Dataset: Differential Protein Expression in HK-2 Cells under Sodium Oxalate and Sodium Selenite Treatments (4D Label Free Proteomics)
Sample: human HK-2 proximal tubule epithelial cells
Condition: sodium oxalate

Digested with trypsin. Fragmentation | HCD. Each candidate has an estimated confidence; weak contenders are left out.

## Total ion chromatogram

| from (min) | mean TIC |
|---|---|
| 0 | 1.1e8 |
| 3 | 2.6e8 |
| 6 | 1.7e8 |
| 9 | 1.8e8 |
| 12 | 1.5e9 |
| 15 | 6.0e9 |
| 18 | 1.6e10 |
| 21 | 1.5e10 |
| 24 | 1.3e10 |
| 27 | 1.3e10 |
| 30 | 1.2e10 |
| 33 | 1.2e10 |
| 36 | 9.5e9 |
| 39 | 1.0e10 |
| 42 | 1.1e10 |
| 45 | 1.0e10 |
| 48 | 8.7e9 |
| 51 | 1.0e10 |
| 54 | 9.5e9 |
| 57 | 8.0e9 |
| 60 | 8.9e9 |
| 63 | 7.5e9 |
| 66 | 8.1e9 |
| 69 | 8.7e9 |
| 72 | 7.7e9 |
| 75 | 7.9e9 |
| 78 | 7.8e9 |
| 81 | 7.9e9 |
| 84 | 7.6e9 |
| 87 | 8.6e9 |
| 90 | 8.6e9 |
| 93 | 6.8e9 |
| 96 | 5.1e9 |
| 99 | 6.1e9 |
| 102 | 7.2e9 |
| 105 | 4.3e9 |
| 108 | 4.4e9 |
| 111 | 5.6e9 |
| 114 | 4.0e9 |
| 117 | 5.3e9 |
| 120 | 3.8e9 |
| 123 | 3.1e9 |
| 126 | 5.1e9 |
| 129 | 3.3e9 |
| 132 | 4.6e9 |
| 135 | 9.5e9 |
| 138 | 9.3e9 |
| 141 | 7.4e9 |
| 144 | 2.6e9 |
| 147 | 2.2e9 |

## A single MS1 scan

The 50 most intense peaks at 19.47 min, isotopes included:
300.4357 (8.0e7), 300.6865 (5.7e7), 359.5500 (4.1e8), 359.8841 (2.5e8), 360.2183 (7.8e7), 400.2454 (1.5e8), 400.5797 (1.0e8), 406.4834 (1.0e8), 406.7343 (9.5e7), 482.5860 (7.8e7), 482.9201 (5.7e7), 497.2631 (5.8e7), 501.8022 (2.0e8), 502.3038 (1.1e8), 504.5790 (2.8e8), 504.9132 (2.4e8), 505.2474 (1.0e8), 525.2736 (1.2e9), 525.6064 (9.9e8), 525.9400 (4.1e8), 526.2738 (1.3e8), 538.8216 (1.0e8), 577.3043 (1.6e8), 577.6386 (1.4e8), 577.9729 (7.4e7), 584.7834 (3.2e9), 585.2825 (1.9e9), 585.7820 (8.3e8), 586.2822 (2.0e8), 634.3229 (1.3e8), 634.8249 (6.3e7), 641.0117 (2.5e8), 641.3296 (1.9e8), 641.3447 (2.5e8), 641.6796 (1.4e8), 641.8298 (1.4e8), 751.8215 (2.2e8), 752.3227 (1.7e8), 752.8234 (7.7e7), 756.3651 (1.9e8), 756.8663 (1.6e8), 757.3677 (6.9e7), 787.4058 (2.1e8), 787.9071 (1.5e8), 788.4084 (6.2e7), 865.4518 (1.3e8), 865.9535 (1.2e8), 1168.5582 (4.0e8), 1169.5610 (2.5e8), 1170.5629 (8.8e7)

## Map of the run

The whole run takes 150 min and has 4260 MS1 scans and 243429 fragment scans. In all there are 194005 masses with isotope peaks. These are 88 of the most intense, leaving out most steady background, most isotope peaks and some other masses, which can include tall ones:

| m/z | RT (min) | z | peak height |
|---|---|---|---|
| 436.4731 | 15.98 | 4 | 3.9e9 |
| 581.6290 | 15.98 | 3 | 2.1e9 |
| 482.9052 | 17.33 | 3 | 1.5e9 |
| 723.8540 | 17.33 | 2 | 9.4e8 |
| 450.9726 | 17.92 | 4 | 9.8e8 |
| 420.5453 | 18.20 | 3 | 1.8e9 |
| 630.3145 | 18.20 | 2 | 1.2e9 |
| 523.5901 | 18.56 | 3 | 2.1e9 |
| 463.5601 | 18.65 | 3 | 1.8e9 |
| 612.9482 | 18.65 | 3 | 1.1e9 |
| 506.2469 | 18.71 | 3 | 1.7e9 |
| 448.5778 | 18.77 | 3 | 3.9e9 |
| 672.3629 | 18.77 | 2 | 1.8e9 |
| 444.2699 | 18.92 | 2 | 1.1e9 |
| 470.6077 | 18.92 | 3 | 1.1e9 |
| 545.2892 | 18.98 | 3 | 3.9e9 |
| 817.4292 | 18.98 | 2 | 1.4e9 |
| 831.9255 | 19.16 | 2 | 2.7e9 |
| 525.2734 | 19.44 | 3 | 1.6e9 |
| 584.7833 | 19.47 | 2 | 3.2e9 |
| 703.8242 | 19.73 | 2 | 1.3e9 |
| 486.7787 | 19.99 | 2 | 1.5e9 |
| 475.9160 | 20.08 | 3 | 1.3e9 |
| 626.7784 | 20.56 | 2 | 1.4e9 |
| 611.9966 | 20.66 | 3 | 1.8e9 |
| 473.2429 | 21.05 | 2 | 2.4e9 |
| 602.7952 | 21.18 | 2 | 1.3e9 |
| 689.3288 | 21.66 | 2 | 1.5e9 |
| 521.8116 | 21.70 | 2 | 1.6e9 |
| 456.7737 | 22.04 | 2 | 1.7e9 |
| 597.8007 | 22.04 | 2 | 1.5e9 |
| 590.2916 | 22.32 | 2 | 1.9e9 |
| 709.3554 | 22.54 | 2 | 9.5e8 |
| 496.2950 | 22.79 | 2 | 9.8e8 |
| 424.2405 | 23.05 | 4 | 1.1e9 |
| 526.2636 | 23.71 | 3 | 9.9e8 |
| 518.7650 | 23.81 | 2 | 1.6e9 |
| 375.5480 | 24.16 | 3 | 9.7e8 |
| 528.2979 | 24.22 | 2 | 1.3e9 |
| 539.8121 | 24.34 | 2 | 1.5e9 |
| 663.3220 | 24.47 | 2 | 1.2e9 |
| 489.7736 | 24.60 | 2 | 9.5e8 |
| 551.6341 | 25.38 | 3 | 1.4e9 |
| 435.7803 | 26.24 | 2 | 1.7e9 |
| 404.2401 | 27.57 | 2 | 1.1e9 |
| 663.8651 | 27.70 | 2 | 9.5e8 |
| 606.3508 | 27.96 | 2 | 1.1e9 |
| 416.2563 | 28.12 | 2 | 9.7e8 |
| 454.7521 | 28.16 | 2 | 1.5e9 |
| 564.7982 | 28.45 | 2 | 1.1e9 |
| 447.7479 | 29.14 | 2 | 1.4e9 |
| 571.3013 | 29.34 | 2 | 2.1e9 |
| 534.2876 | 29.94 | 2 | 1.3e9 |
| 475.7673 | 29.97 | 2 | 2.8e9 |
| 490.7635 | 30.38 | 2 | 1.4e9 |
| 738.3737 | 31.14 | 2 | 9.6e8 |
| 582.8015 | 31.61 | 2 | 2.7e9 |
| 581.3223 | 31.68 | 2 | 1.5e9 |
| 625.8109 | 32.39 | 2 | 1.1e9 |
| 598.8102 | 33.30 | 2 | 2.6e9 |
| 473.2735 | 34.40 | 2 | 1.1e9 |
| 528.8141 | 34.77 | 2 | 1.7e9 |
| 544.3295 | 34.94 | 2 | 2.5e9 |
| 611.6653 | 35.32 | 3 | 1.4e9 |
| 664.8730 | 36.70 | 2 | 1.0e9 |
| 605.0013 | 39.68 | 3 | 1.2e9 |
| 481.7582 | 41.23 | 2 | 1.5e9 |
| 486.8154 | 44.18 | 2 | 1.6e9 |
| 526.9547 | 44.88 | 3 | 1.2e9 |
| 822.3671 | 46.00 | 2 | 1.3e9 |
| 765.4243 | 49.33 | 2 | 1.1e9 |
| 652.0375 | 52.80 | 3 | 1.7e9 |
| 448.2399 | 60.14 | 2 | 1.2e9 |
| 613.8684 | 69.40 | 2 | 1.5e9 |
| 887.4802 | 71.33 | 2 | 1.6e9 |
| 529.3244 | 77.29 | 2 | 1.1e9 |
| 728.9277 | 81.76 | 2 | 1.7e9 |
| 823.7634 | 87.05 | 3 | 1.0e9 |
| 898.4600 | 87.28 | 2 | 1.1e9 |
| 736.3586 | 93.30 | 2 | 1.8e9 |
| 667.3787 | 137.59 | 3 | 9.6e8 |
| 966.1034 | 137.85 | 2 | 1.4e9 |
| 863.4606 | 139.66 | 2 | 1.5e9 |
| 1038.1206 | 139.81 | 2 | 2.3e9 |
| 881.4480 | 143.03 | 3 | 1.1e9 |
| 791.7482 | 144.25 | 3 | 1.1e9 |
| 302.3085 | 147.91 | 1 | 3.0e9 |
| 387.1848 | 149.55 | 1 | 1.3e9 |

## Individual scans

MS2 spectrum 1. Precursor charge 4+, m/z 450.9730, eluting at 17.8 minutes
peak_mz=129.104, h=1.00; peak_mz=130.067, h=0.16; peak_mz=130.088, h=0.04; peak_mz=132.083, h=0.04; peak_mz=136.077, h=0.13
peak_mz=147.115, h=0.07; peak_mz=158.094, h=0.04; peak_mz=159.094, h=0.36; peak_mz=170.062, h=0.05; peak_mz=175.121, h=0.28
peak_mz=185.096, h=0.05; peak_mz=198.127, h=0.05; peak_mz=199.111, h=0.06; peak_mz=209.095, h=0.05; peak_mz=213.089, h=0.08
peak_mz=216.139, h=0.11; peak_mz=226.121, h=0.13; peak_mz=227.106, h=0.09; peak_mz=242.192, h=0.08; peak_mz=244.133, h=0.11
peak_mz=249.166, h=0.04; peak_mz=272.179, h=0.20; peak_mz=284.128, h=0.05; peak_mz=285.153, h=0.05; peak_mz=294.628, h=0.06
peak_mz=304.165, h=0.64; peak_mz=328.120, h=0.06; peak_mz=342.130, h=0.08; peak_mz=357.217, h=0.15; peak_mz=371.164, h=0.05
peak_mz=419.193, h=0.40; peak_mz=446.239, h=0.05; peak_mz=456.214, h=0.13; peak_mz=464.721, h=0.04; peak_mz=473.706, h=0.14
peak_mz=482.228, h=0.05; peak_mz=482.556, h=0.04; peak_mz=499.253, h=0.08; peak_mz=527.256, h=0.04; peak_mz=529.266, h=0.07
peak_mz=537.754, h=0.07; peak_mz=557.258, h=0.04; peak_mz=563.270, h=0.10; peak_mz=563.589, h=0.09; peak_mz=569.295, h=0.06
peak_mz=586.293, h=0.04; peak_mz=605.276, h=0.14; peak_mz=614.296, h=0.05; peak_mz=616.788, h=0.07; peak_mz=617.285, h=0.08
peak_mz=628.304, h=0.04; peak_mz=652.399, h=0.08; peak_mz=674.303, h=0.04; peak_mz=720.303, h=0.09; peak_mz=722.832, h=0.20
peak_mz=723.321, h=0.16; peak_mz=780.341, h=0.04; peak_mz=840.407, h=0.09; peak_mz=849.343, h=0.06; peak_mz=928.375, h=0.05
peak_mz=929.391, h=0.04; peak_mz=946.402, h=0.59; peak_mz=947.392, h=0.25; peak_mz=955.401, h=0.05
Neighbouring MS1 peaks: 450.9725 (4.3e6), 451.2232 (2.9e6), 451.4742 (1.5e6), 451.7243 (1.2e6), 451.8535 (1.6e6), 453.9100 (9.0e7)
Ranking:
#1 IKDPDASKPEDWDER (confident)
Peaks accounted for:
peak_mz=129.104, h=1.00, annotation=?; peak_mz=130.067, h=0.16, annotation=?; peak_mz=130.088, h=0.04, annotation=?; peak_mz=132.083, h=0.04, annotation=?; peak_mz=136.077, h=0.13, annotation=?
peak_mz=147.115, h=0.07, annotation=?; peak_mz=158.094, h=0.04, annotation=y1-NH3; peak_mz=159.094, h=0.36, annotation=W immonium; peak_mz=170.062, h=0.05, annotation=?; peak_mz=175.121, h=0.28, annotation=y1
peak_mz=185.096, h=0.05, annotation=int(DP-CO); peak_mz=198.127, h=0.05, annotation=?; peak_mz=199.111, h=0.06, annotation=int(PE-CO); peak_mz=209.095, h=0.05, annotation=int(PE-H2O); peak_mz=213.089, h=0.08, annotation=int(DP)
peak_mz=216.139, h=0.11, annotation=?; peak_mz=226.121, h=0.13, annotation=?; peak_mz=227.106, h=0.09, annotation=int(PE); peak_mz=242.192, h=0.08, annotation=b2; peak_mz=244.133, h=0.11, annotation=int(KD)
peak_mz=249.166, h=0.04, annotation=?; peak_mz=272.179, h=0.20, annotation=?; peak_mz=284.128, h=0.05, annotation=int(PDA); peak_mz=285.153, h=0.05, annotation=b5 2+; peak_mz=294.628, h=0.06, annotation=y4-NH3 2+
peak_mz=304.165, h=0.64, annotation=y2; peak_mz=328.120, h=0.06, annotation=int(DPD); peak_mz=342.130, h=0.08, annotation=?; peak_mz=357.217, h=0.15, annotation=b3; peak_mz=371.164, h=0.05, annotation=?
peak_mz=419.193, h=0.40, annotation=y3; peak_mz=446.239, h=0.05, annotation=?; peak_mz=456.214, h=0.13, annotation=int(KDPD); peak_mz=464.721, h=0.04, annotation=?; peak_mz=473.706, h=0.14, annotation=y7 2+
peak_mz=482.228, h=0.05, annotation=y12 3+; peak_mz=482.556, h=0.04, annotation=?; peak_mz=499.253, h=0.08, annotation=int(PDASK); peak_mz=527.256, h=0.04, annotation=?; peak_mz=529.266, h=0.07, annotation=?
peak_mz=537.754, h=0.07, annotation=y8 2+; peak_mz=557.258, h=0.04, annotation=?; peak_mz=563.270, h=0.10, annotation=y14 3+; peak_mz=563.589, h=0.09, annotation=?; peak_mz=569.295, h=0.06, annotation=b5
peak_mz=586.293, h=0.04, annotation=?; peak_mz=605.276, h=0.14, annotation=y4; peak_mz=614.296, h=0.05, annotation=?; peak_mz=616.788, h=0.07, annotation=y10 2+; peak_mz=617.285, h=0.08, annotation=y10 2+ iso1
peak_mz=628.304, h=0.04, annotation=?; peak_mz=652.399, h=0.08, annotation=?; peak_mz=674.303, h=0.04, annotation=y11 2+; peak_mz=720.303, h=0.09, annotation=y5; peak_mz=722.832, h=0.20, annotation=y12 2+
peak_mz=723.321, h=0.16, annotation=?; peak_mz=780.341, h=0.04, annotation=y13 2+; peak_mz=840.407, h=0.09, annotation=?; peak_mz=849.343, h=0.06, annotation=y6; peak_mz=928.375, h=0.05, annotation=?
peak_mz=929.391, h=0.04, annotation=?; peak_mz=946.402, h=0.59, annotation=y7; peak_mz=947.392, h=0.25, annotation=?; peak_mz=955.401, h=0.05, annotation=?

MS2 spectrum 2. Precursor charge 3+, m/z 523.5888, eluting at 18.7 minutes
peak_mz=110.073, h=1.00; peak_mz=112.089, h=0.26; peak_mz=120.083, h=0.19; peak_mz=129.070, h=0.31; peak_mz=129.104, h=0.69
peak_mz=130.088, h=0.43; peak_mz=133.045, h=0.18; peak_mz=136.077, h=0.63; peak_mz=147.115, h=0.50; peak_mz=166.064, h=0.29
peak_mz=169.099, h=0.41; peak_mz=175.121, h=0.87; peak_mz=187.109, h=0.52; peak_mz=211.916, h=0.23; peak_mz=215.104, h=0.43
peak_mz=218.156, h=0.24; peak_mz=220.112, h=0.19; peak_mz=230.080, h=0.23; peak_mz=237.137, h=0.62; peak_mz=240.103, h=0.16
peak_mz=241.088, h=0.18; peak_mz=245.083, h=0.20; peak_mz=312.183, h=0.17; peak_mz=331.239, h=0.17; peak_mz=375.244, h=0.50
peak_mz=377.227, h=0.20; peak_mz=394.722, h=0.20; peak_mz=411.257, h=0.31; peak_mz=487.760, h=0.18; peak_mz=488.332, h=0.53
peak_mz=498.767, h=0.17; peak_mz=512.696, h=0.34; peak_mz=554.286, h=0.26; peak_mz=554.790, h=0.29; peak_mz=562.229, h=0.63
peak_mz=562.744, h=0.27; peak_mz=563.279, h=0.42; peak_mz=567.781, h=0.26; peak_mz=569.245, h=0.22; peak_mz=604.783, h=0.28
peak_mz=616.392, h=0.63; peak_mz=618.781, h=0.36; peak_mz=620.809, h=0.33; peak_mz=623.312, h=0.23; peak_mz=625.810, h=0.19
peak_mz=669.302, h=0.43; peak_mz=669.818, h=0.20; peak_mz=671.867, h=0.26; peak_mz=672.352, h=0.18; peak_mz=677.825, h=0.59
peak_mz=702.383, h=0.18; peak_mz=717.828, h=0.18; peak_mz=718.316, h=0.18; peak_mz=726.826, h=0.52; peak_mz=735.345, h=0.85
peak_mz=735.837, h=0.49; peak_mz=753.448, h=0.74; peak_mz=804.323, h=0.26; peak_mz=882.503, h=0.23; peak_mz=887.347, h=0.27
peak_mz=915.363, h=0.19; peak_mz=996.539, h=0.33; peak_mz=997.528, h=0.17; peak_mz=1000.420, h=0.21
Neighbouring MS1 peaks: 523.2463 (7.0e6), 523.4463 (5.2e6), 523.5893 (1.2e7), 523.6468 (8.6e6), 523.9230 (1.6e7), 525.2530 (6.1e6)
Ranking:
#1 VDNDENEHQLSLR (confident)
Peaks accounted for:
peak_mz=110.073, h=1.00, annotation=H immonium; peak_mz=112.089, h=0.26, annotation=R-NH3 immonium; peak_mz=120.083, h=0.19, annotation=?; peak_mz=129.070, h=0.31, annotation=?; peak_mz=129.104, h=0.69, annotation=?
peak_mz=130.088, h=0.43, annotation=?; peak_mz=133.045, h=0.18, annotation=?; peak_mz=136.077, h=0.63, annotation=?; peak_mz=147.115, h=0.50, annotation=?; peak_mz=166.064, h=0.29, annotation=?
peak_mz=169.099, h=0.41, annotation=?; peak_mz=175.121, h=0.87, annotation=y1; peak_mz=187.109, h=0.52, annotation=a2; peak_mz=211.916, h=0.23, annotation=?; peak_mz=215.104, h=0.43, annotation=b2
peak_mz=218.156, h=0.24, annotation=?; peak_mz=220.112, h=0.19, annotation=?; peak_mz=230.080, h=0.23, annotation=?; peak_mz=237.137, h=0.62, annotation=?; peak_mz=240.103, h=0.16, annotation=?
peak_mz=241.088, h=0.18, annotation=?; peak_mz=245.083, h=0.20, annotation=?; peak_mz=312.183, h=0.17, annotation=?; peak_mz=331.239, h=0.17, annotation=?; peak_mz=375.244, h=0.50, annotation=y3
peak_mz=377.227, h=0.20, annotation=y6 2+; peak_mz=394.722, h=0.20, annotation=?; peak_mz=411.257, h=0.31, annotation=?; peak_mz=487.760, h=0.18, annotation=?; peak_mz=488.332, h=0.53, annotation=y4
peak_mz=498.767, h=0.17, annotation=y8 2+; peak_mz=512.696, h=0.34, annotation=?; peak_mz=554.286, h=0.26, annotation=y9-H2O 2+; peak_mz=554.790, h=0.29, annotation=y9-H2O 2+ iso1; peak_mz=562.229, h=0.63, annotation=?
peak_mz=562.744, h=0.27, annotation=?; peak_mz=563.279, h=0.42, annotation=?; peak_mz=567.781, h=0.26, annotation=?; peak_mz=569.245, h=0.22, annotation=?; peak_mz=604.783, h=0.28, annotation=?
peak_mz=616.392, h=0.63, annotation=y5; peak_mz=618.781, h=0.36, annotation=?; peak_mz=620.809, h=0.33, annotation=y10 2+; peak_mz=623.312, h=0.23, annotation=?; peak_mz=625.810, h=0.19, annotation=?
peak_mz=669.302, h=0.43, annotation=?; peak_mz=669.818, h=0.20, annotation=?; peak_mz=671.867, h=0.26, annotation=?; peak_mz=672.352, h=0.18, annotation=?; peak_mz=677.825, h=0.59, annotation=y11 2+
peak_mz=702.383, h=0.18, annotation=?; peak_mz=717.828, h=0.18, annotation=?; peak_mz=718.316, h=0.18, annotation=?; peak_mz=726.826, h=0.52, annotation=y12-NH3 2+; peak_mz=735.345, h=0.85, annotation=y12 2+
peak_mz=735.837, h=0.49, annotation=?; peak_mz=753.448, h=0.74, annotation=y6; peak_mz=804.323, h=0.26, annotation=?; peak_mz=882.503, h=0.23, annotation=y7; peak_mz=887.347, h=0.27, annotation=?
peak_mz=915.363, h=0.19, annotation=?; peak_mz=996.539, h=0.33, annotation=y8; peak_mz=997.528, h=0.17, annotation=?; peak_mz=1000.420, h=0.21, annotation=?

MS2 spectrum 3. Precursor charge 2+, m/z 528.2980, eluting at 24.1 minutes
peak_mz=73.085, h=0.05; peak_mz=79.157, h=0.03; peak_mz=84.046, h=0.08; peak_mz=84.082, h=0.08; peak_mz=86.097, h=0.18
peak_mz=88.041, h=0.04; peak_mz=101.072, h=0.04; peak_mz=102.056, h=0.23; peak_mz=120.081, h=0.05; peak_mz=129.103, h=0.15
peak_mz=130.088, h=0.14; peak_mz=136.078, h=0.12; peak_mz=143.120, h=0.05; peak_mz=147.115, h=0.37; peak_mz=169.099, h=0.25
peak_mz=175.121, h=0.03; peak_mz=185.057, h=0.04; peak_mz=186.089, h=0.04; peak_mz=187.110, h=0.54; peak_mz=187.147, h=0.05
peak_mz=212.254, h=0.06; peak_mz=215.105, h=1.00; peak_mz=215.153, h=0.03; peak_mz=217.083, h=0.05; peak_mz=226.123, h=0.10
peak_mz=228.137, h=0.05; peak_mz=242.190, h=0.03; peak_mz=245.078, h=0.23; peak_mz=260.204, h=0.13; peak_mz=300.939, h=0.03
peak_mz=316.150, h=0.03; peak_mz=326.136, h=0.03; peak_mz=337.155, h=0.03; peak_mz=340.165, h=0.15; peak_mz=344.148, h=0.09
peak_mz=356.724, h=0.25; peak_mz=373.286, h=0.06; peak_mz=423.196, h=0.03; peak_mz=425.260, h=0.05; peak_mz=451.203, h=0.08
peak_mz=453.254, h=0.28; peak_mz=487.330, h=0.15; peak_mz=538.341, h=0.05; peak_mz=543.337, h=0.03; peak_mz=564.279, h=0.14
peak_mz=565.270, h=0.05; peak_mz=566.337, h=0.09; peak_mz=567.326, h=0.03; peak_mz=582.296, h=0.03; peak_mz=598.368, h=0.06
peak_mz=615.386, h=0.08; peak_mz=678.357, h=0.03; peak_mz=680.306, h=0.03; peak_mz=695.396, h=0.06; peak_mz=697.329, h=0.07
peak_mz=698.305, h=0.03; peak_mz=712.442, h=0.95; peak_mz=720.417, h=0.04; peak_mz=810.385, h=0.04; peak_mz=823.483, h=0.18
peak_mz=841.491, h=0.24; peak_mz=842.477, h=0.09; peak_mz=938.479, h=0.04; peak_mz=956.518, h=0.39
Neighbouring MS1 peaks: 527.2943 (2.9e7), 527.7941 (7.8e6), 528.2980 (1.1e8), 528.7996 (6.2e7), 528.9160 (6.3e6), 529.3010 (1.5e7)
Ranking:
#1 VDEPQNLIK (confident)
Peaks accounted for:
peak_mz=73.085, h=0.05, annotation=?; peak_mz=79.157, h=0.03, annotation=?; peak_mz=84.046, h=0.08, annotation=E-H2O immonium; peak_mz=84.082, h=0.08, annotation=K-NH3 immonium; peak_mz=86.097, h=0.18, annotation=L/I immonium
peak_mz=88.041, h=0.04, annotation=D immonium; peak_mz=101.072, h=0.04, annotation=Q immonium; peak_mz=102.056, h=0.23, annotation=E immonium; peak_mz=120.081, h=0.05, annotation=?; peak_mz=129.103, h=0.15, annotation=y1-H2O
peak_mz=130.088, h=0.14, annotation=y1-NH3; peak_mz=136.078, h=0.12, annotation=?; peak_mz=143.120, h=0.05, annotation=?; peak_mz=147.115, h=0.37, annotation=y1; peak_mz=169.099, h=0.25, annotation=?
peak_mz=175.121, h=0.03, annotation=?; peak_mz=185.057, h=0.04, annotation=?; peak_mz=186.089, h=0.04, annotation=?; peak_mz=187.110, h=0.54, annotation=a2; peak_mz=187.147, h=0.05, annotation=?
peak_mz=212.254, h=0.06, annotation=?; peak_mz=215.105, h=1.00, annotation=b2; peak_mz=215.153, h=0.03, annotation=?; peak_mz=217.083, h=0.05, annotation=int(DE-CO); peak_mz=226.123, h=0.10, annotation=int(PQ)
peak_mz=228.137, h=0.05, annotation=int(NL); peak_mz=242.190, h=0.03, annotation=y2-H2O; peak_mz=245.078, h=0.23, annotation=int(DE); peak_mz=260.204, h=0.13, annotation=y2; peak_mz=300.939, h=0.03, annotation=?
peak_mz=316.150, h=0.03, annotation=a3; peak_mz=326.136, h=0.03, annotation=b3-H2O; peak_mz=337.155, h=0.03, annotation=?; peak_mz=340.165, h=0.15, annotation=int(PQN); peak_mz=344.148, h=0.09, annotation=b3
peak_mz=356.724, h=0.25, annotation=y6 2+; peak_mz=373.286, h=0.06, annotation=y3; peak_mz=423.196, h=0.03, annotation=b4-H2O; peak_mz=425.260, h=0.05, annotation=?; peak_mz=451.203, h=0.08, annotation=?
peak_mz=453.254, h=0.28, annotation=int(PQNL); peak_mz=487.330, h=0.15, annotation=y4; peak_mz=538.341, h=0.05, annotation=?; peak_mz=543.337, h=0.03, annotation=?; peak_mz=564.279, h=0.14, annotation=?
peak_mz=565.270, h=0.05, annotation=?; peak_mz=566.337, h=0.09, annotation=int(PQNLI); peak_mz=567.326, h=0.03, annotation=?; peak_mz=582.296, h=0.03, annotation=?; peak_mz=598.368, h=0.06, annotation=y5-NH3
peak_mz=615.386, h=0.08, annotation=y5; peak_mz=678.357, h=0.03, annotation=?; peak_mz=680.306, h=0.03, annotation=?; peak_mz=695.396, h=0.06, annotation=?; peak_mz=697.329, h=0.07, annotation=?
peak_mz=698.305, h=0.03, annotation=?; peak_mz=712.442, h=0.95, annotation=y6; peak_mz=720.417, h=0.04, annotation=?; peak_mz=810.385, h=0.04, annotation=?; peak_mz=823.483, h=0.18, annotation=y7-H2O
peak_mz=841.491, h=0.24, annotation=y7; peak_mz=842.477, h=0.09, annotation=?; peak_mz=938.479, h=0.04, annotation=?; peak_mz=956.518, h=0.39, annotation=y8

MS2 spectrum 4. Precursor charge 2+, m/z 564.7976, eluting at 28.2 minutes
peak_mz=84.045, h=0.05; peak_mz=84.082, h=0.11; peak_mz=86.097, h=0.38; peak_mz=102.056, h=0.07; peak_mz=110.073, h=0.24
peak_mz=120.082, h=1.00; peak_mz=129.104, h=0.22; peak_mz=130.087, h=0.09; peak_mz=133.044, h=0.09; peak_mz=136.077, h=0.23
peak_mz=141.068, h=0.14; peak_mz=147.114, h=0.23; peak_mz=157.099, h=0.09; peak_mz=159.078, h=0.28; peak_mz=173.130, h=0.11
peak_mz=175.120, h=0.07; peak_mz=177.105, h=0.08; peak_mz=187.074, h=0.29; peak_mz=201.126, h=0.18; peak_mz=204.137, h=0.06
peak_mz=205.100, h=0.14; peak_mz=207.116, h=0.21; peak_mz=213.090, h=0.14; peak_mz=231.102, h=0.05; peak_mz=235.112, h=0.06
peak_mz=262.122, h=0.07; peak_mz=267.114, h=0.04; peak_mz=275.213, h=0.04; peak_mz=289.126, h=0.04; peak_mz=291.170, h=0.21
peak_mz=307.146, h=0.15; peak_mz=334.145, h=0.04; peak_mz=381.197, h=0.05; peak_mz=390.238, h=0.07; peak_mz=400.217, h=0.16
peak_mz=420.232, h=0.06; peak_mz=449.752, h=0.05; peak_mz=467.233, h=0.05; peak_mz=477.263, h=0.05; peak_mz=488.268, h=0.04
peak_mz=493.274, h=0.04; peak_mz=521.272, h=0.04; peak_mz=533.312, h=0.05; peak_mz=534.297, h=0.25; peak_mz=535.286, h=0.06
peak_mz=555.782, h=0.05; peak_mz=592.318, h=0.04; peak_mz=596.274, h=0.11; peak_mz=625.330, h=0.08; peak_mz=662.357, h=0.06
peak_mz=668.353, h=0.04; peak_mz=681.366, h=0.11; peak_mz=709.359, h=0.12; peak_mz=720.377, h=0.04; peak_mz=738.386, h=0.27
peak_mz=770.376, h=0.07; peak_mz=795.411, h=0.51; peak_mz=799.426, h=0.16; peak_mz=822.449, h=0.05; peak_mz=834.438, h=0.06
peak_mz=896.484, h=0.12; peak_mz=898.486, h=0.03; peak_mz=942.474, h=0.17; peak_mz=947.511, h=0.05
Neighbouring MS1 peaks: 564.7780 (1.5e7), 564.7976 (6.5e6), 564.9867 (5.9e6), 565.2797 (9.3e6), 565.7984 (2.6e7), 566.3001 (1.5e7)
Ranking:
#1 (+42.01)-STVHEILC(+57.02)K (confident)
Peaks accounted for:
peak_mz=84.045, h=0.05, annotation=E-H2O immonium; peak_mz=84.082, h=0.11, annotation=K-NH3 immonium; peak_mz=86.097, h=0.38, annotation=L/I immonium; peak_mz=102.056, h=0.07, annotation=a1; peak_mz=110.073, h=0.24, annotation=H immonium
peak_mz=120.082, h=1.00, annotation=?; peak_mz=129.104, h=0.22, annotation=y1-H2O; peak_mz=130.087, h=0.09, annotation=y1-NH3; peak_mz=133.044, h=0.09, annotation=C(cam) immonium; peak_mz=136.077, h=0.23, annotation=?
peak_mz=141.068, h=0.14, annotation=?; peak_mz=147.114, h=0.23, annotation=y1; peak_mz=157.099, h=0.09, annotation=?; peak_mz=159.078, h=0.28, annotation=?; peak_mz=173.130, h=0.11, annotation=?
peak_mz=175.120, h=0.07, annotation=?; peak_mz=177.105, h=0.08, annotation=?; peak_mz=187.074, h=0.29, annotation=?; peak_mz=201.126, h=0.18, annotation=?; peak_mz=204.137, h=0.06, annotation=?
peak_mz=205.100, h=0.14, annotation=?; peak_mz=207.116, h=0.21, annotation=?; peak_mz=213.090, h=0.14, annotation=b2-H2O; peak_mz=231.102, h=0.05, annotation=b2; peak_mz=235.112, h=0.06, annotation=?
peak_mz=262.122, h=0.07, annotation=?; peak_mz=267.114, h=0.04, annotation=?; peak_mz=275.213, h=0.04, annotation=?; peak_mz=289.126, h=0.04, annotation=?; peak_mz=291.170, h=0.21, annotation=?
peak_mz=307.146, h=0.15, annotation=y2; peak_mz=334.145, h=0.04, annotation=?; peak_mz=381.197, h=0.05, annotation=?; peak_mz=390.238, h=0.07, annotation=?; peak_mz=400.217, h=0.16, annotation=y6 2+
peak_mz=420.232, h=0.06, annotation=y3; peak_mz=449.752, h=0.05, annotation=y7 2+; peak_mz=467.233, h=0.05, annotation=b4; peak_mz=477.263, h=0.05, annotation=?; peak_mz=488.268, h=0.04, annotation=?
peak_mz=493.274, h=0.04, annotation=?; peak_mz=521.272, h=0.04, annotation=?; peak_mz=533.312, h=0.05, annotation=y4; peak_mz=534.297, h=0.25, annotation=?; peak_mz=535.286, h=0.06, annotation=?
peak_mz=555.782, h=0.05, annotation=precursor-H2O 2+; peak_mz=592.318, h=0.04, annotation=?; peak_mz=596.274, h=0.11, annotation=b5; peak_mz=625.330, h=0.08, annotation=?; peak_mz=662.357, h=0.06, annotation=y5
peak_mz=668.353, h=0.04, annotation=?; peak_mz=681.366, h=0.11, annotation=a6; peak_mz=709.359, h=0.12, annotation=b6; peak_mz=720.377, h=0.04, annotation=?; peak_mz=738.386, h=0.27, annotation=?
peak_mz=770.376, h=0.07, annotation=?; peak_mz=795.411, h=0.51, annotation=?; peak_mz=799.426, h=0.16, annotation=y6; peak_mz=822.449, h=0.05, annotation=b7; peak_mz=834.438, h=0.06, annotation=?
peak_mz=896.484, h=0.12, annotation=?; peak_mz=898.486, h=0.03, annotation=y7; peak_mz=942.474, h=0.17, annotation=?; peak_mz=947.511, h=0.05, annotation=?

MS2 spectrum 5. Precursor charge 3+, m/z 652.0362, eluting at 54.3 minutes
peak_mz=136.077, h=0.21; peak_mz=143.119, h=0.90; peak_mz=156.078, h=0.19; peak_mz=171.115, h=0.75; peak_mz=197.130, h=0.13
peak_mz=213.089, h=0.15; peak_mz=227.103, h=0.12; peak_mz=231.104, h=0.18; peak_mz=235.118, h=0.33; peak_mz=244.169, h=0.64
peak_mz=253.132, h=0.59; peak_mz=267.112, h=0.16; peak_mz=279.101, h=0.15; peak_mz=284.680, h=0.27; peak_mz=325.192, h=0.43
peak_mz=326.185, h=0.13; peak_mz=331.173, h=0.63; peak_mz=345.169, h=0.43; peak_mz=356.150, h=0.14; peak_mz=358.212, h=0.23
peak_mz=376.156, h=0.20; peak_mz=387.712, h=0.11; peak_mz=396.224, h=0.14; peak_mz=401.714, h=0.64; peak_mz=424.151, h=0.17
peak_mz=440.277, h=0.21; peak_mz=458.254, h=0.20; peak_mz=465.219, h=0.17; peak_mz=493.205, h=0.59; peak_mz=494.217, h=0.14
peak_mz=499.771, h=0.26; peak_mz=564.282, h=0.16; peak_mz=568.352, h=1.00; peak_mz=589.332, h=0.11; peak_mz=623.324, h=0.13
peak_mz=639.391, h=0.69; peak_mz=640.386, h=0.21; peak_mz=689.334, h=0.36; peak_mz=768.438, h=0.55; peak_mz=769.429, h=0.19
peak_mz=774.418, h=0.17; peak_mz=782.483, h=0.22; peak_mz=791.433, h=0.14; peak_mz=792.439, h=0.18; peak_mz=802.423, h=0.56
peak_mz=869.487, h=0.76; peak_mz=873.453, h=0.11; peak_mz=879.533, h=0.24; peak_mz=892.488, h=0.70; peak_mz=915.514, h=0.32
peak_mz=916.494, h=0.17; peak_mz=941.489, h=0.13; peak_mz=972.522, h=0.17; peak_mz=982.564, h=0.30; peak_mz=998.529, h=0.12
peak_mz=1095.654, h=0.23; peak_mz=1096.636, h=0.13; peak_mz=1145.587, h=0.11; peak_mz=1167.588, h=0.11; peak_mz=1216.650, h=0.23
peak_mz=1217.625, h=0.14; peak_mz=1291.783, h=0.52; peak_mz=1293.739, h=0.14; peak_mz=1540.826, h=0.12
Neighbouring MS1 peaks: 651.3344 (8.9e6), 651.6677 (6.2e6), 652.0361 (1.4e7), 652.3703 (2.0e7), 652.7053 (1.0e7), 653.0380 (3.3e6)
Ranking:
#1 VAPEEHPVLLTEAPLNPK (probable)
Peaks accounted for:
peak_mz=136.077, h=0.21, annotation=?; peak_mz=143.119, h=0.90, annotation=a2; peak_mz=156.078, h=0.19, annotation=?; peak_mz=171.115, h=0.75, annotation=b2; peak_mz=197.130, h=0.13, annotation=int(PV)
peak_mz=213.089, h=0.15, annotation=?; peak_mz=227.103, h=0.12, annotation=?; peak_mz=231.104, h=0.18, annotation=?; peak_mz=235.118, h=0.33, annotation=?; peak_mz=244.169, h=0.64, annotation=y2
peak_mz=253.132, h=0.59, annotation=?; peak_mz=267.112, h=0.16, annotation=int(EH); peak_mz=279.101, h=0.15, annotation=?; peak_mz=284.680, h=0.27, annotation=y5 2+; peak_mz=325.192, h=0.43, annotation=int(PLN)
peak_mz=326.185, h=0.13, annotation=?; peak_mz=331.173, h=0.63, annotation=?; peak_mz=345.169, h=0.43, annotation=?; peak_mz=356.150, h=0.14, annotation=int(PEE); peak_mz=358.212, h=0.23, annotation=y3
peak_mz=376.156, h=0.20, annotation=?; peak_mz=387.712, h=0.11, annotation=?; peak_mz=396.224, h=0.14, annotation=?; peak_mz=401.714, h=0.64, annotation=?; peak_mz=424.151, h=0.17, annotation=?
peak_mz=440.277, h=0.21, annotation=?; peak_mz=458.254, h=0.20, annotation=?; peak_mz=465.219, h=0.17, annotation=?; peak_mz=493.205, h=0.59, annotation=?; peak_mz=494.217, h=0.14, annotation=?
peak_mz=499.771, h=0.26, annotation=?; peak_mz=564.282, h=0.16, annotation=?; peak_mz=568.352, h=1.00, annotation=y5; peak_mz=589.332, h=0.11, annotation=?; peak_mz=623.324, h=0.13, annotation=?
peak_mz=639.391, h=0.69, annotation=y6; peak_mz=640.386, h=0.21, annotation=?; peak_mz=689.334, h=0.36, annotation=int(PEEHPV); peak_mz=768.438, h=0.55, annotation=y7; peak_mz=769.429, h=0.19, annotation=?
peak_mz=774.418, h=0.17, annotation=?; peak_mz=782.483, h=0.22, annotation=?; peak_mz=791.433, h=0.14, annotation=?; peak_mz=792.439, h=0.18, annotation=?; peak_mz=802.423, h=0.56, annotation=?
peak_mz=869.487, h=0.76, annotation=y8; peak_mz=873.453, h=0.11, annotation=?; peak_mz=879.533, h=0.24, annotation=?; peak_mz=892.488, h=0.70, annotation=y16 2+; peak_mz=915.514, h=0.32, annotation=?
peak_mz=916.494, h=0.17, annotation=?; peak_mz=941.489, h=0.13, annotation=?; peak_mz=972.522, h=0.17, annotation=b9; peak_mz=982.564, h=0.30, annotation=y9; peak_mz=998.529, h=0.12, annotation=?
peak_mz=1095.654, h=0.23, annotation=y10; peak_mz=1096.636, h=0.13, annotation=?; peak_mz=1145.587, h=0.11, annotation=?; peak_mz=1167.588, h=0.11, annotation=?; peak_mz=1216.650, h=0.23, annotation=?
peak_mz=1217.625, h=0.14, annotation=?; peak_mz=1291.783, h=0.52, annotation=y12; peak_mz=1293.739, h=0.14, annotation=?; peak_mz=1540.826, h=0.12, annotation=?

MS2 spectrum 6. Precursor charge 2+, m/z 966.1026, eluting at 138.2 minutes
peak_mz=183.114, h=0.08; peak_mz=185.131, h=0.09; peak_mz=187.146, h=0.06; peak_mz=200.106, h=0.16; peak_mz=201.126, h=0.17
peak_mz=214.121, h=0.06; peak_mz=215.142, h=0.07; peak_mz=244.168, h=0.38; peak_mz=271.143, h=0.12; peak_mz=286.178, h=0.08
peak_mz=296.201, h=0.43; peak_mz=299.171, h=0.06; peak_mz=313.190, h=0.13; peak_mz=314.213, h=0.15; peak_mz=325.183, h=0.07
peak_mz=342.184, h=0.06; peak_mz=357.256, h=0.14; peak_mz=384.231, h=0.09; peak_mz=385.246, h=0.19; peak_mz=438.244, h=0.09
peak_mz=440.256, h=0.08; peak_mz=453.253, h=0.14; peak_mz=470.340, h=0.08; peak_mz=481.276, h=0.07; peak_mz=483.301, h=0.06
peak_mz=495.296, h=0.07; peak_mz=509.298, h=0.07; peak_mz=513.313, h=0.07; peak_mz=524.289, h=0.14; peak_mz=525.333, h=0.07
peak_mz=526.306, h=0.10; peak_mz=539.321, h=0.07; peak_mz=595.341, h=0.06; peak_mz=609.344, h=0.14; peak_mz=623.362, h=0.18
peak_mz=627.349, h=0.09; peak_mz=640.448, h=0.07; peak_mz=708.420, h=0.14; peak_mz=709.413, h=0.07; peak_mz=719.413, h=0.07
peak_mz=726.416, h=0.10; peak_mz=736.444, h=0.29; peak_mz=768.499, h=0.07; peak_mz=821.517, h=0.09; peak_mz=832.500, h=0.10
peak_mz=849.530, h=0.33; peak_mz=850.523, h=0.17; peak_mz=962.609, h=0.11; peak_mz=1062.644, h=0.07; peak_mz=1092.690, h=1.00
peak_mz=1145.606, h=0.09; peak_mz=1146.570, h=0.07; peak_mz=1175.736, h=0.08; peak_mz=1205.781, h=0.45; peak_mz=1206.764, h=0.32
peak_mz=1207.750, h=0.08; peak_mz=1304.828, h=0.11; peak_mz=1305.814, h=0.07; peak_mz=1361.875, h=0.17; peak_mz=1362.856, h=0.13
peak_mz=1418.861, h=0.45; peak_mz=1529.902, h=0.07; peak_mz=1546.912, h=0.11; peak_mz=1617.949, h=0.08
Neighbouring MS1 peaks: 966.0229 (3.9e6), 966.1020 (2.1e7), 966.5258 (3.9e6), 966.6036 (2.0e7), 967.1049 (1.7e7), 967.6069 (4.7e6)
Ranking:
#1 VTIAQGGVLPNIQAVLLPK (confident)
Peaks accounted for:
peak_mz=183.114, h=0.08, annotation=b2-H2O; peak_mz=185.131, h=0.09, annotation=int(IA); peak_mz=187.146, h=0.06, annotation=int(TI-CO); peak_mz=200.106, h=0.16, annotation=int(AQ); peak_mz=201.126, h=0.17, annotation=b2
peak_mz=214.121, h=0.06, annotation=int(GGV); peak_mz=215.142, h=0.07, annotation=int(TI); peak_mz=244.168, h=0.38, annotation=y2; peak_mz=271.143, h=0.12, annotation=?; peak_mz=286.178, h=0.08, annotation=int(TIA)
peak_mz=296.201, h=0.43, annotation=b3-H2O; peak_mz=299.171, h=0.06, annotation=?; peak_mz=313.190, h=0.13, annotation=int(IAQ); peak_mz=314.213, h=0.15, annotation=b3; peak_mz=325.183, h=0.07, annotation=?
peak_mz=342.184, h=0.06, annotation=int(QGGV); peak_mz=357.256, h=0.14, annotation=y3; peak_mz=384.231, h=0.09, annotation=?; peak_mz=385.246, h=0.19, annotation=b4; peak_mz=438.244, h=0.09, annotation=?
peak_mz=440.256, h=0.08, annotation=?; peak_mz=453.253, h=0.14, annotation=int(PNIQ); peak_mz=470.340, h=0.08, annotation=y4; peak_mz=481.276, h=0.07, annotation=?; peak_mz=483.301, h=0.06, annotation=?
peak_mz=495.296, h=0.07, annotation=b5-H2O; peak_mz=509.298, h=0.07, annotation=?; peak_mz=513.313, h=0.07, annotation=b5; peak_mz=524.289, h=0.14, annotation=int(PNIQA); peak_mz=525.333, h=0.07, annotation=?
peak_mz=526.306, h=0.10, annotation=?; peak_mz=539.321, h=0.07, annotation=?; peak_mz=595.341, h=0.06, annotation=?; peak_mz=609.344, h=0.14, annotation=b7-H2O; peak_mz=623.362, h=0.18, annotation=int(PNIQAV)
peak_mz=627.349, h=0.09, annotation=b7; peak_mz=640.448, h=0.07, annotation=y6; peak_mz=708.420, h=0.14, annotation=b8-H2O; peak_mz=709.413, h=0.07, annotation=?; peak_mz=719.413, h=0.07, annotation=?
peak_mz=726.416, h=0.10, annotation=b8; peak_mz=736.444, h=0.29, annotation=?; peak_mz=768.499, h=0.07, annotation=y7; peak_mz=821.517, h=0.09, annotation=?; peak_mz=832.500, h=0.10, annotation=?
peak_mz=849.530, h=0.33, annotation=?; peak_mz=850.523, h=0.17, annotation=?; peak_mz=962.609, h=0.11, annotation=?; peak_mz=1062.644, h=0.07, annotation=?; peak_mz=1092.690, h=1.00, annotation=y10
peak_mz=1145.606, h=0.09, annotation=?; peak_mz=1146.570, h=0.07, annotation=?; peak_mz=1175.736, h=0.08, annotation=?; peak_mz=1205.781, h=0.45, annotation=y11; peak_mz=1206.764, h=0.32, annotation=?
peak_mz=1207.750, h=0.08, annotation=?; peak_mz=1304.828, h=0.11, annotation=y12; peak_mz=1305.814, h=0.07, annotation=?; peak_mz=1361.875, h=0.17, annotation=y13; peak_mz=1362.856, h=0.13, annotation=?
peak_mz=1418.861, h=0.45, annotation=y14; peak_mz=1529.902, h=0.07, annotation=y15-NH3; peak_mz=1546.912, h=0.11, annotation=y15; peak_mz=1617.949, h=0.08, annotation=y16

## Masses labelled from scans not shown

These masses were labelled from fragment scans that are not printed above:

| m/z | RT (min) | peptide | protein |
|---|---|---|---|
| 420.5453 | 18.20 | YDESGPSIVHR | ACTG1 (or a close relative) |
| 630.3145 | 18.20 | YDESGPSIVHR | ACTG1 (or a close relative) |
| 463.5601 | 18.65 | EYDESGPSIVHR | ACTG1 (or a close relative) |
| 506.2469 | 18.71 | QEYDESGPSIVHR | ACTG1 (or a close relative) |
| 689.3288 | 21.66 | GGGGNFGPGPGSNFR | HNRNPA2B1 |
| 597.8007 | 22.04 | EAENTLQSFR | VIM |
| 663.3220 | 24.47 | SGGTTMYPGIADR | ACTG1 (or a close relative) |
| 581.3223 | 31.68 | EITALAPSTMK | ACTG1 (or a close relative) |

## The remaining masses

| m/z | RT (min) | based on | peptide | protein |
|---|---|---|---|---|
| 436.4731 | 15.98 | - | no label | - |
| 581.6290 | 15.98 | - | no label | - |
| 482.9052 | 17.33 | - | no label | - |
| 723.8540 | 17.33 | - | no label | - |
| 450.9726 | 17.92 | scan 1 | IKDPDASKPEDWDER | CALR |
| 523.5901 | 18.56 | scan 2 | VDNDENEHQLSLR | NPM1 |
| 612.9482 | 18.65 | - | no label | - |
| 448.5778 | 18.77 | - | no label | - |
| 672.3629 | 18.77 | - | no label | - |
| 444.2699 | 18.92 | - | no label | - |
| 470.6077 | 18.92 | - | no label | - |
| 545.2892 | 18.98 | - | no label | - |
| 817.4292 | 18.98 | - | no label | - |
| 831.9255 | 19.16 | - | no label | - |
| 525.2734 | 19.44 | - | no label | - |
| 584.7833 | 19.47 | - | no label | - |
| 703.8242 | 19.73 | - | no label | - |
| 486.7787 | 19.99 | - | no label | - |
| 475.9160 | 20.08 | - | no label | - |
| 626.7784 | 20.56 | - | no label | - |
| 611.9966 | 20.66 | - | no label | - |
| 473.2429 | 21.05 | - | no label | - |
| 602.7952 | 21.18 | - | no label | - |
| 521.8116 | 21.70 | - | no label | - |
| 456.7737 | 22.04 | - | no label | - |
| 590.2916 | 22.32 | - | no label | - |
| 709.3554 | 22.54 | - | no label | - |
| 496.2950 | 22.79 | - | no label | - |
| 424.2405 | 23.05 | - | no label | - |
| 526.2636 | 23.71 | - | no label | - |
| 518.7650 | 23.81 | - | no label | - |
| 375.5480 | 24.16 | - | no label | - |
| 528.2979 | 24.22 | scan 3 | VDEPQNLIK | ALB of Bos taurus, a contaminant |
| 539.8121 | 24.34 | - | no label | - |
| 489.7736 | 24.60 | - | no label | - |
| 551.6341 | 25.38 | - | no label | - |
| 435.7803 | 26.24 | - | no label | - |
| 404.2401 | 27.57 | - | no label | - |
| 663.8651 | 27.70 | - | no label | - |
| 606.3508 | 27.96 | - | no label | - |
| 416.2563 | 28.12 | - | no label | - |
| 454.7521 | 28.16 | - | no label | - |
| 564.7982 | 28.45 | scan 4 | (+42.01)-STVHEILC(+57.02)K | ANXA2 (or a close relative) |
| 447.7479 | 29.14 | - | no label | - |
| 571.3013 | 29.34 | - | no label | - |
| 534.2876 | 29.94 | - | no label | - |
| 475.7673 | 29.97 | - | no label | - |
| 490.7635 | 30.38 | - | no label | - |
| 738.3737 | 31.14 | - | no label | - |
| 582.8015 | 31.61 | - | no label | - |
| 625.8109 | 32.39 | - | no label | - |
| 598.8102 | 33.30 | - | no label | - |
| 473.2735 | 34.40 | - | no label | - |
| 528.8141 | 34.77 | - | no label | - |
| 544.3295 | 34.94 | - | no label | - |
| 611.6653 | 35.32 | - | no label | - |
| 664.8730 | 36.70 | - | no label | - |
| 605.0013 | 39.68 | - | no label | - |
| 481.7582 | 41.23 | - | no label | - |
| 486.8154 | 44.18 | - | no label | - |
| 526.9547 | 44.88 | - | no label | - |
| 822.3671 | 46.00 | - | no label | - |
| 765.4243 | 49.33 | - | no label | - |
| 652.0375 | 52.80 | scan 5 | VAPEEHPVLLTEAPLNPK | ACTG1 (or a close relative) |
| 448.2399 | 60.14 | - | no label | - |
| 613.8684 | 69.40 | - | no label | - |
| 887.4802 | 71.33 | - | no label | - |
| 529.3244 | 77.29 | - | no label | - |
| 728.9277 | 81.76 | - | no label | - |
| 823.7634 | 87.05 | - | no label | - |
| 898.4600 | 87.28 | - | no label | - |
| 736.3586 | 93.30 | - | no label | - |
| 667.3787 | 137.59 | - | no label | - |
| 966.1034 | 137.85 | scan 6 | VTIAQGGVLPNIQAVLLPK | H2AX (or a close relative) |
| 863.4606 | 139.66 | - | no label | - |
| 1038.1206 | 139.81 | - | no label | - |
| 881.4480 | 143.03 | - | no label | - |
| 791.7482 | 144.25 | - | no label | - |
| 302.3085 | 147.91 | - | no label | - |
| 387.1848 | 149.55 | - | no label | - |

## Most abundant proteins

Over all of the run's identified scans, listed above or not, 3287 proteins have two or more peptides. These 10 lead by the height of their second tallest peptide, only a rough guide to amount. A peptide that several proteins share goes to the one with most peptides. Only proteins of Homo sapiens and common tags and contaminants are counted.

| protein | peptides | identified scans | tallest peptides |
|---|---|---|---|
| Actin, cytoplasmic 2 (ACTG1, P63261) | 104 | 575 | 1.8e9 1.8e9 1.7e9 |
| Annexin A2 (ANXA2, P07355) | 66 | 146 | 1.1e9 8.2e8 4.9e8 |
| Albumin (ALB, P02769, Bos taurus), a common contaminant | 125 | 294 | 1.3e9 6.8e8 6.1e8 |
| Vimentin (VIM, P08670) | 79 | 224 | 1.5e9 6.6e8 6.1e8 |
| Heterogeneous nuclear ribonucleoprotein A1 (HNRNPA1, P09651) | 36 | 82 | 7.7e8 5.2e8 2.6e8 |
| 60 kDa heat shock protein, mitochondrial (HSPD1, P10809) | 114 | 457 | 8.6e8 5.1e8 4.9e8 |
| Tubulin alpha-1B chain (TUBA1B, P68363) (or a close relative) | 66 | 139 | 5.8e8 5.1e8 4.0e8 |
| Glyceraldehyde-3-phosphate dehydrogenase (GAPDH, P04406) | 52 | 157 | 5.3e8 5.0e8 4.9e8 |
| Trypsin (P00761, Sus scrofa), a common contaminant | 26 | 97 | 8.1e8 4.9e8 1.4e8 |
| Heterogeneous nuclear ribonucleoproteins C1/C2 (HNRNPC, P07910) | 39 | 76 | 5.2e8 4.7e8 4.0e8 |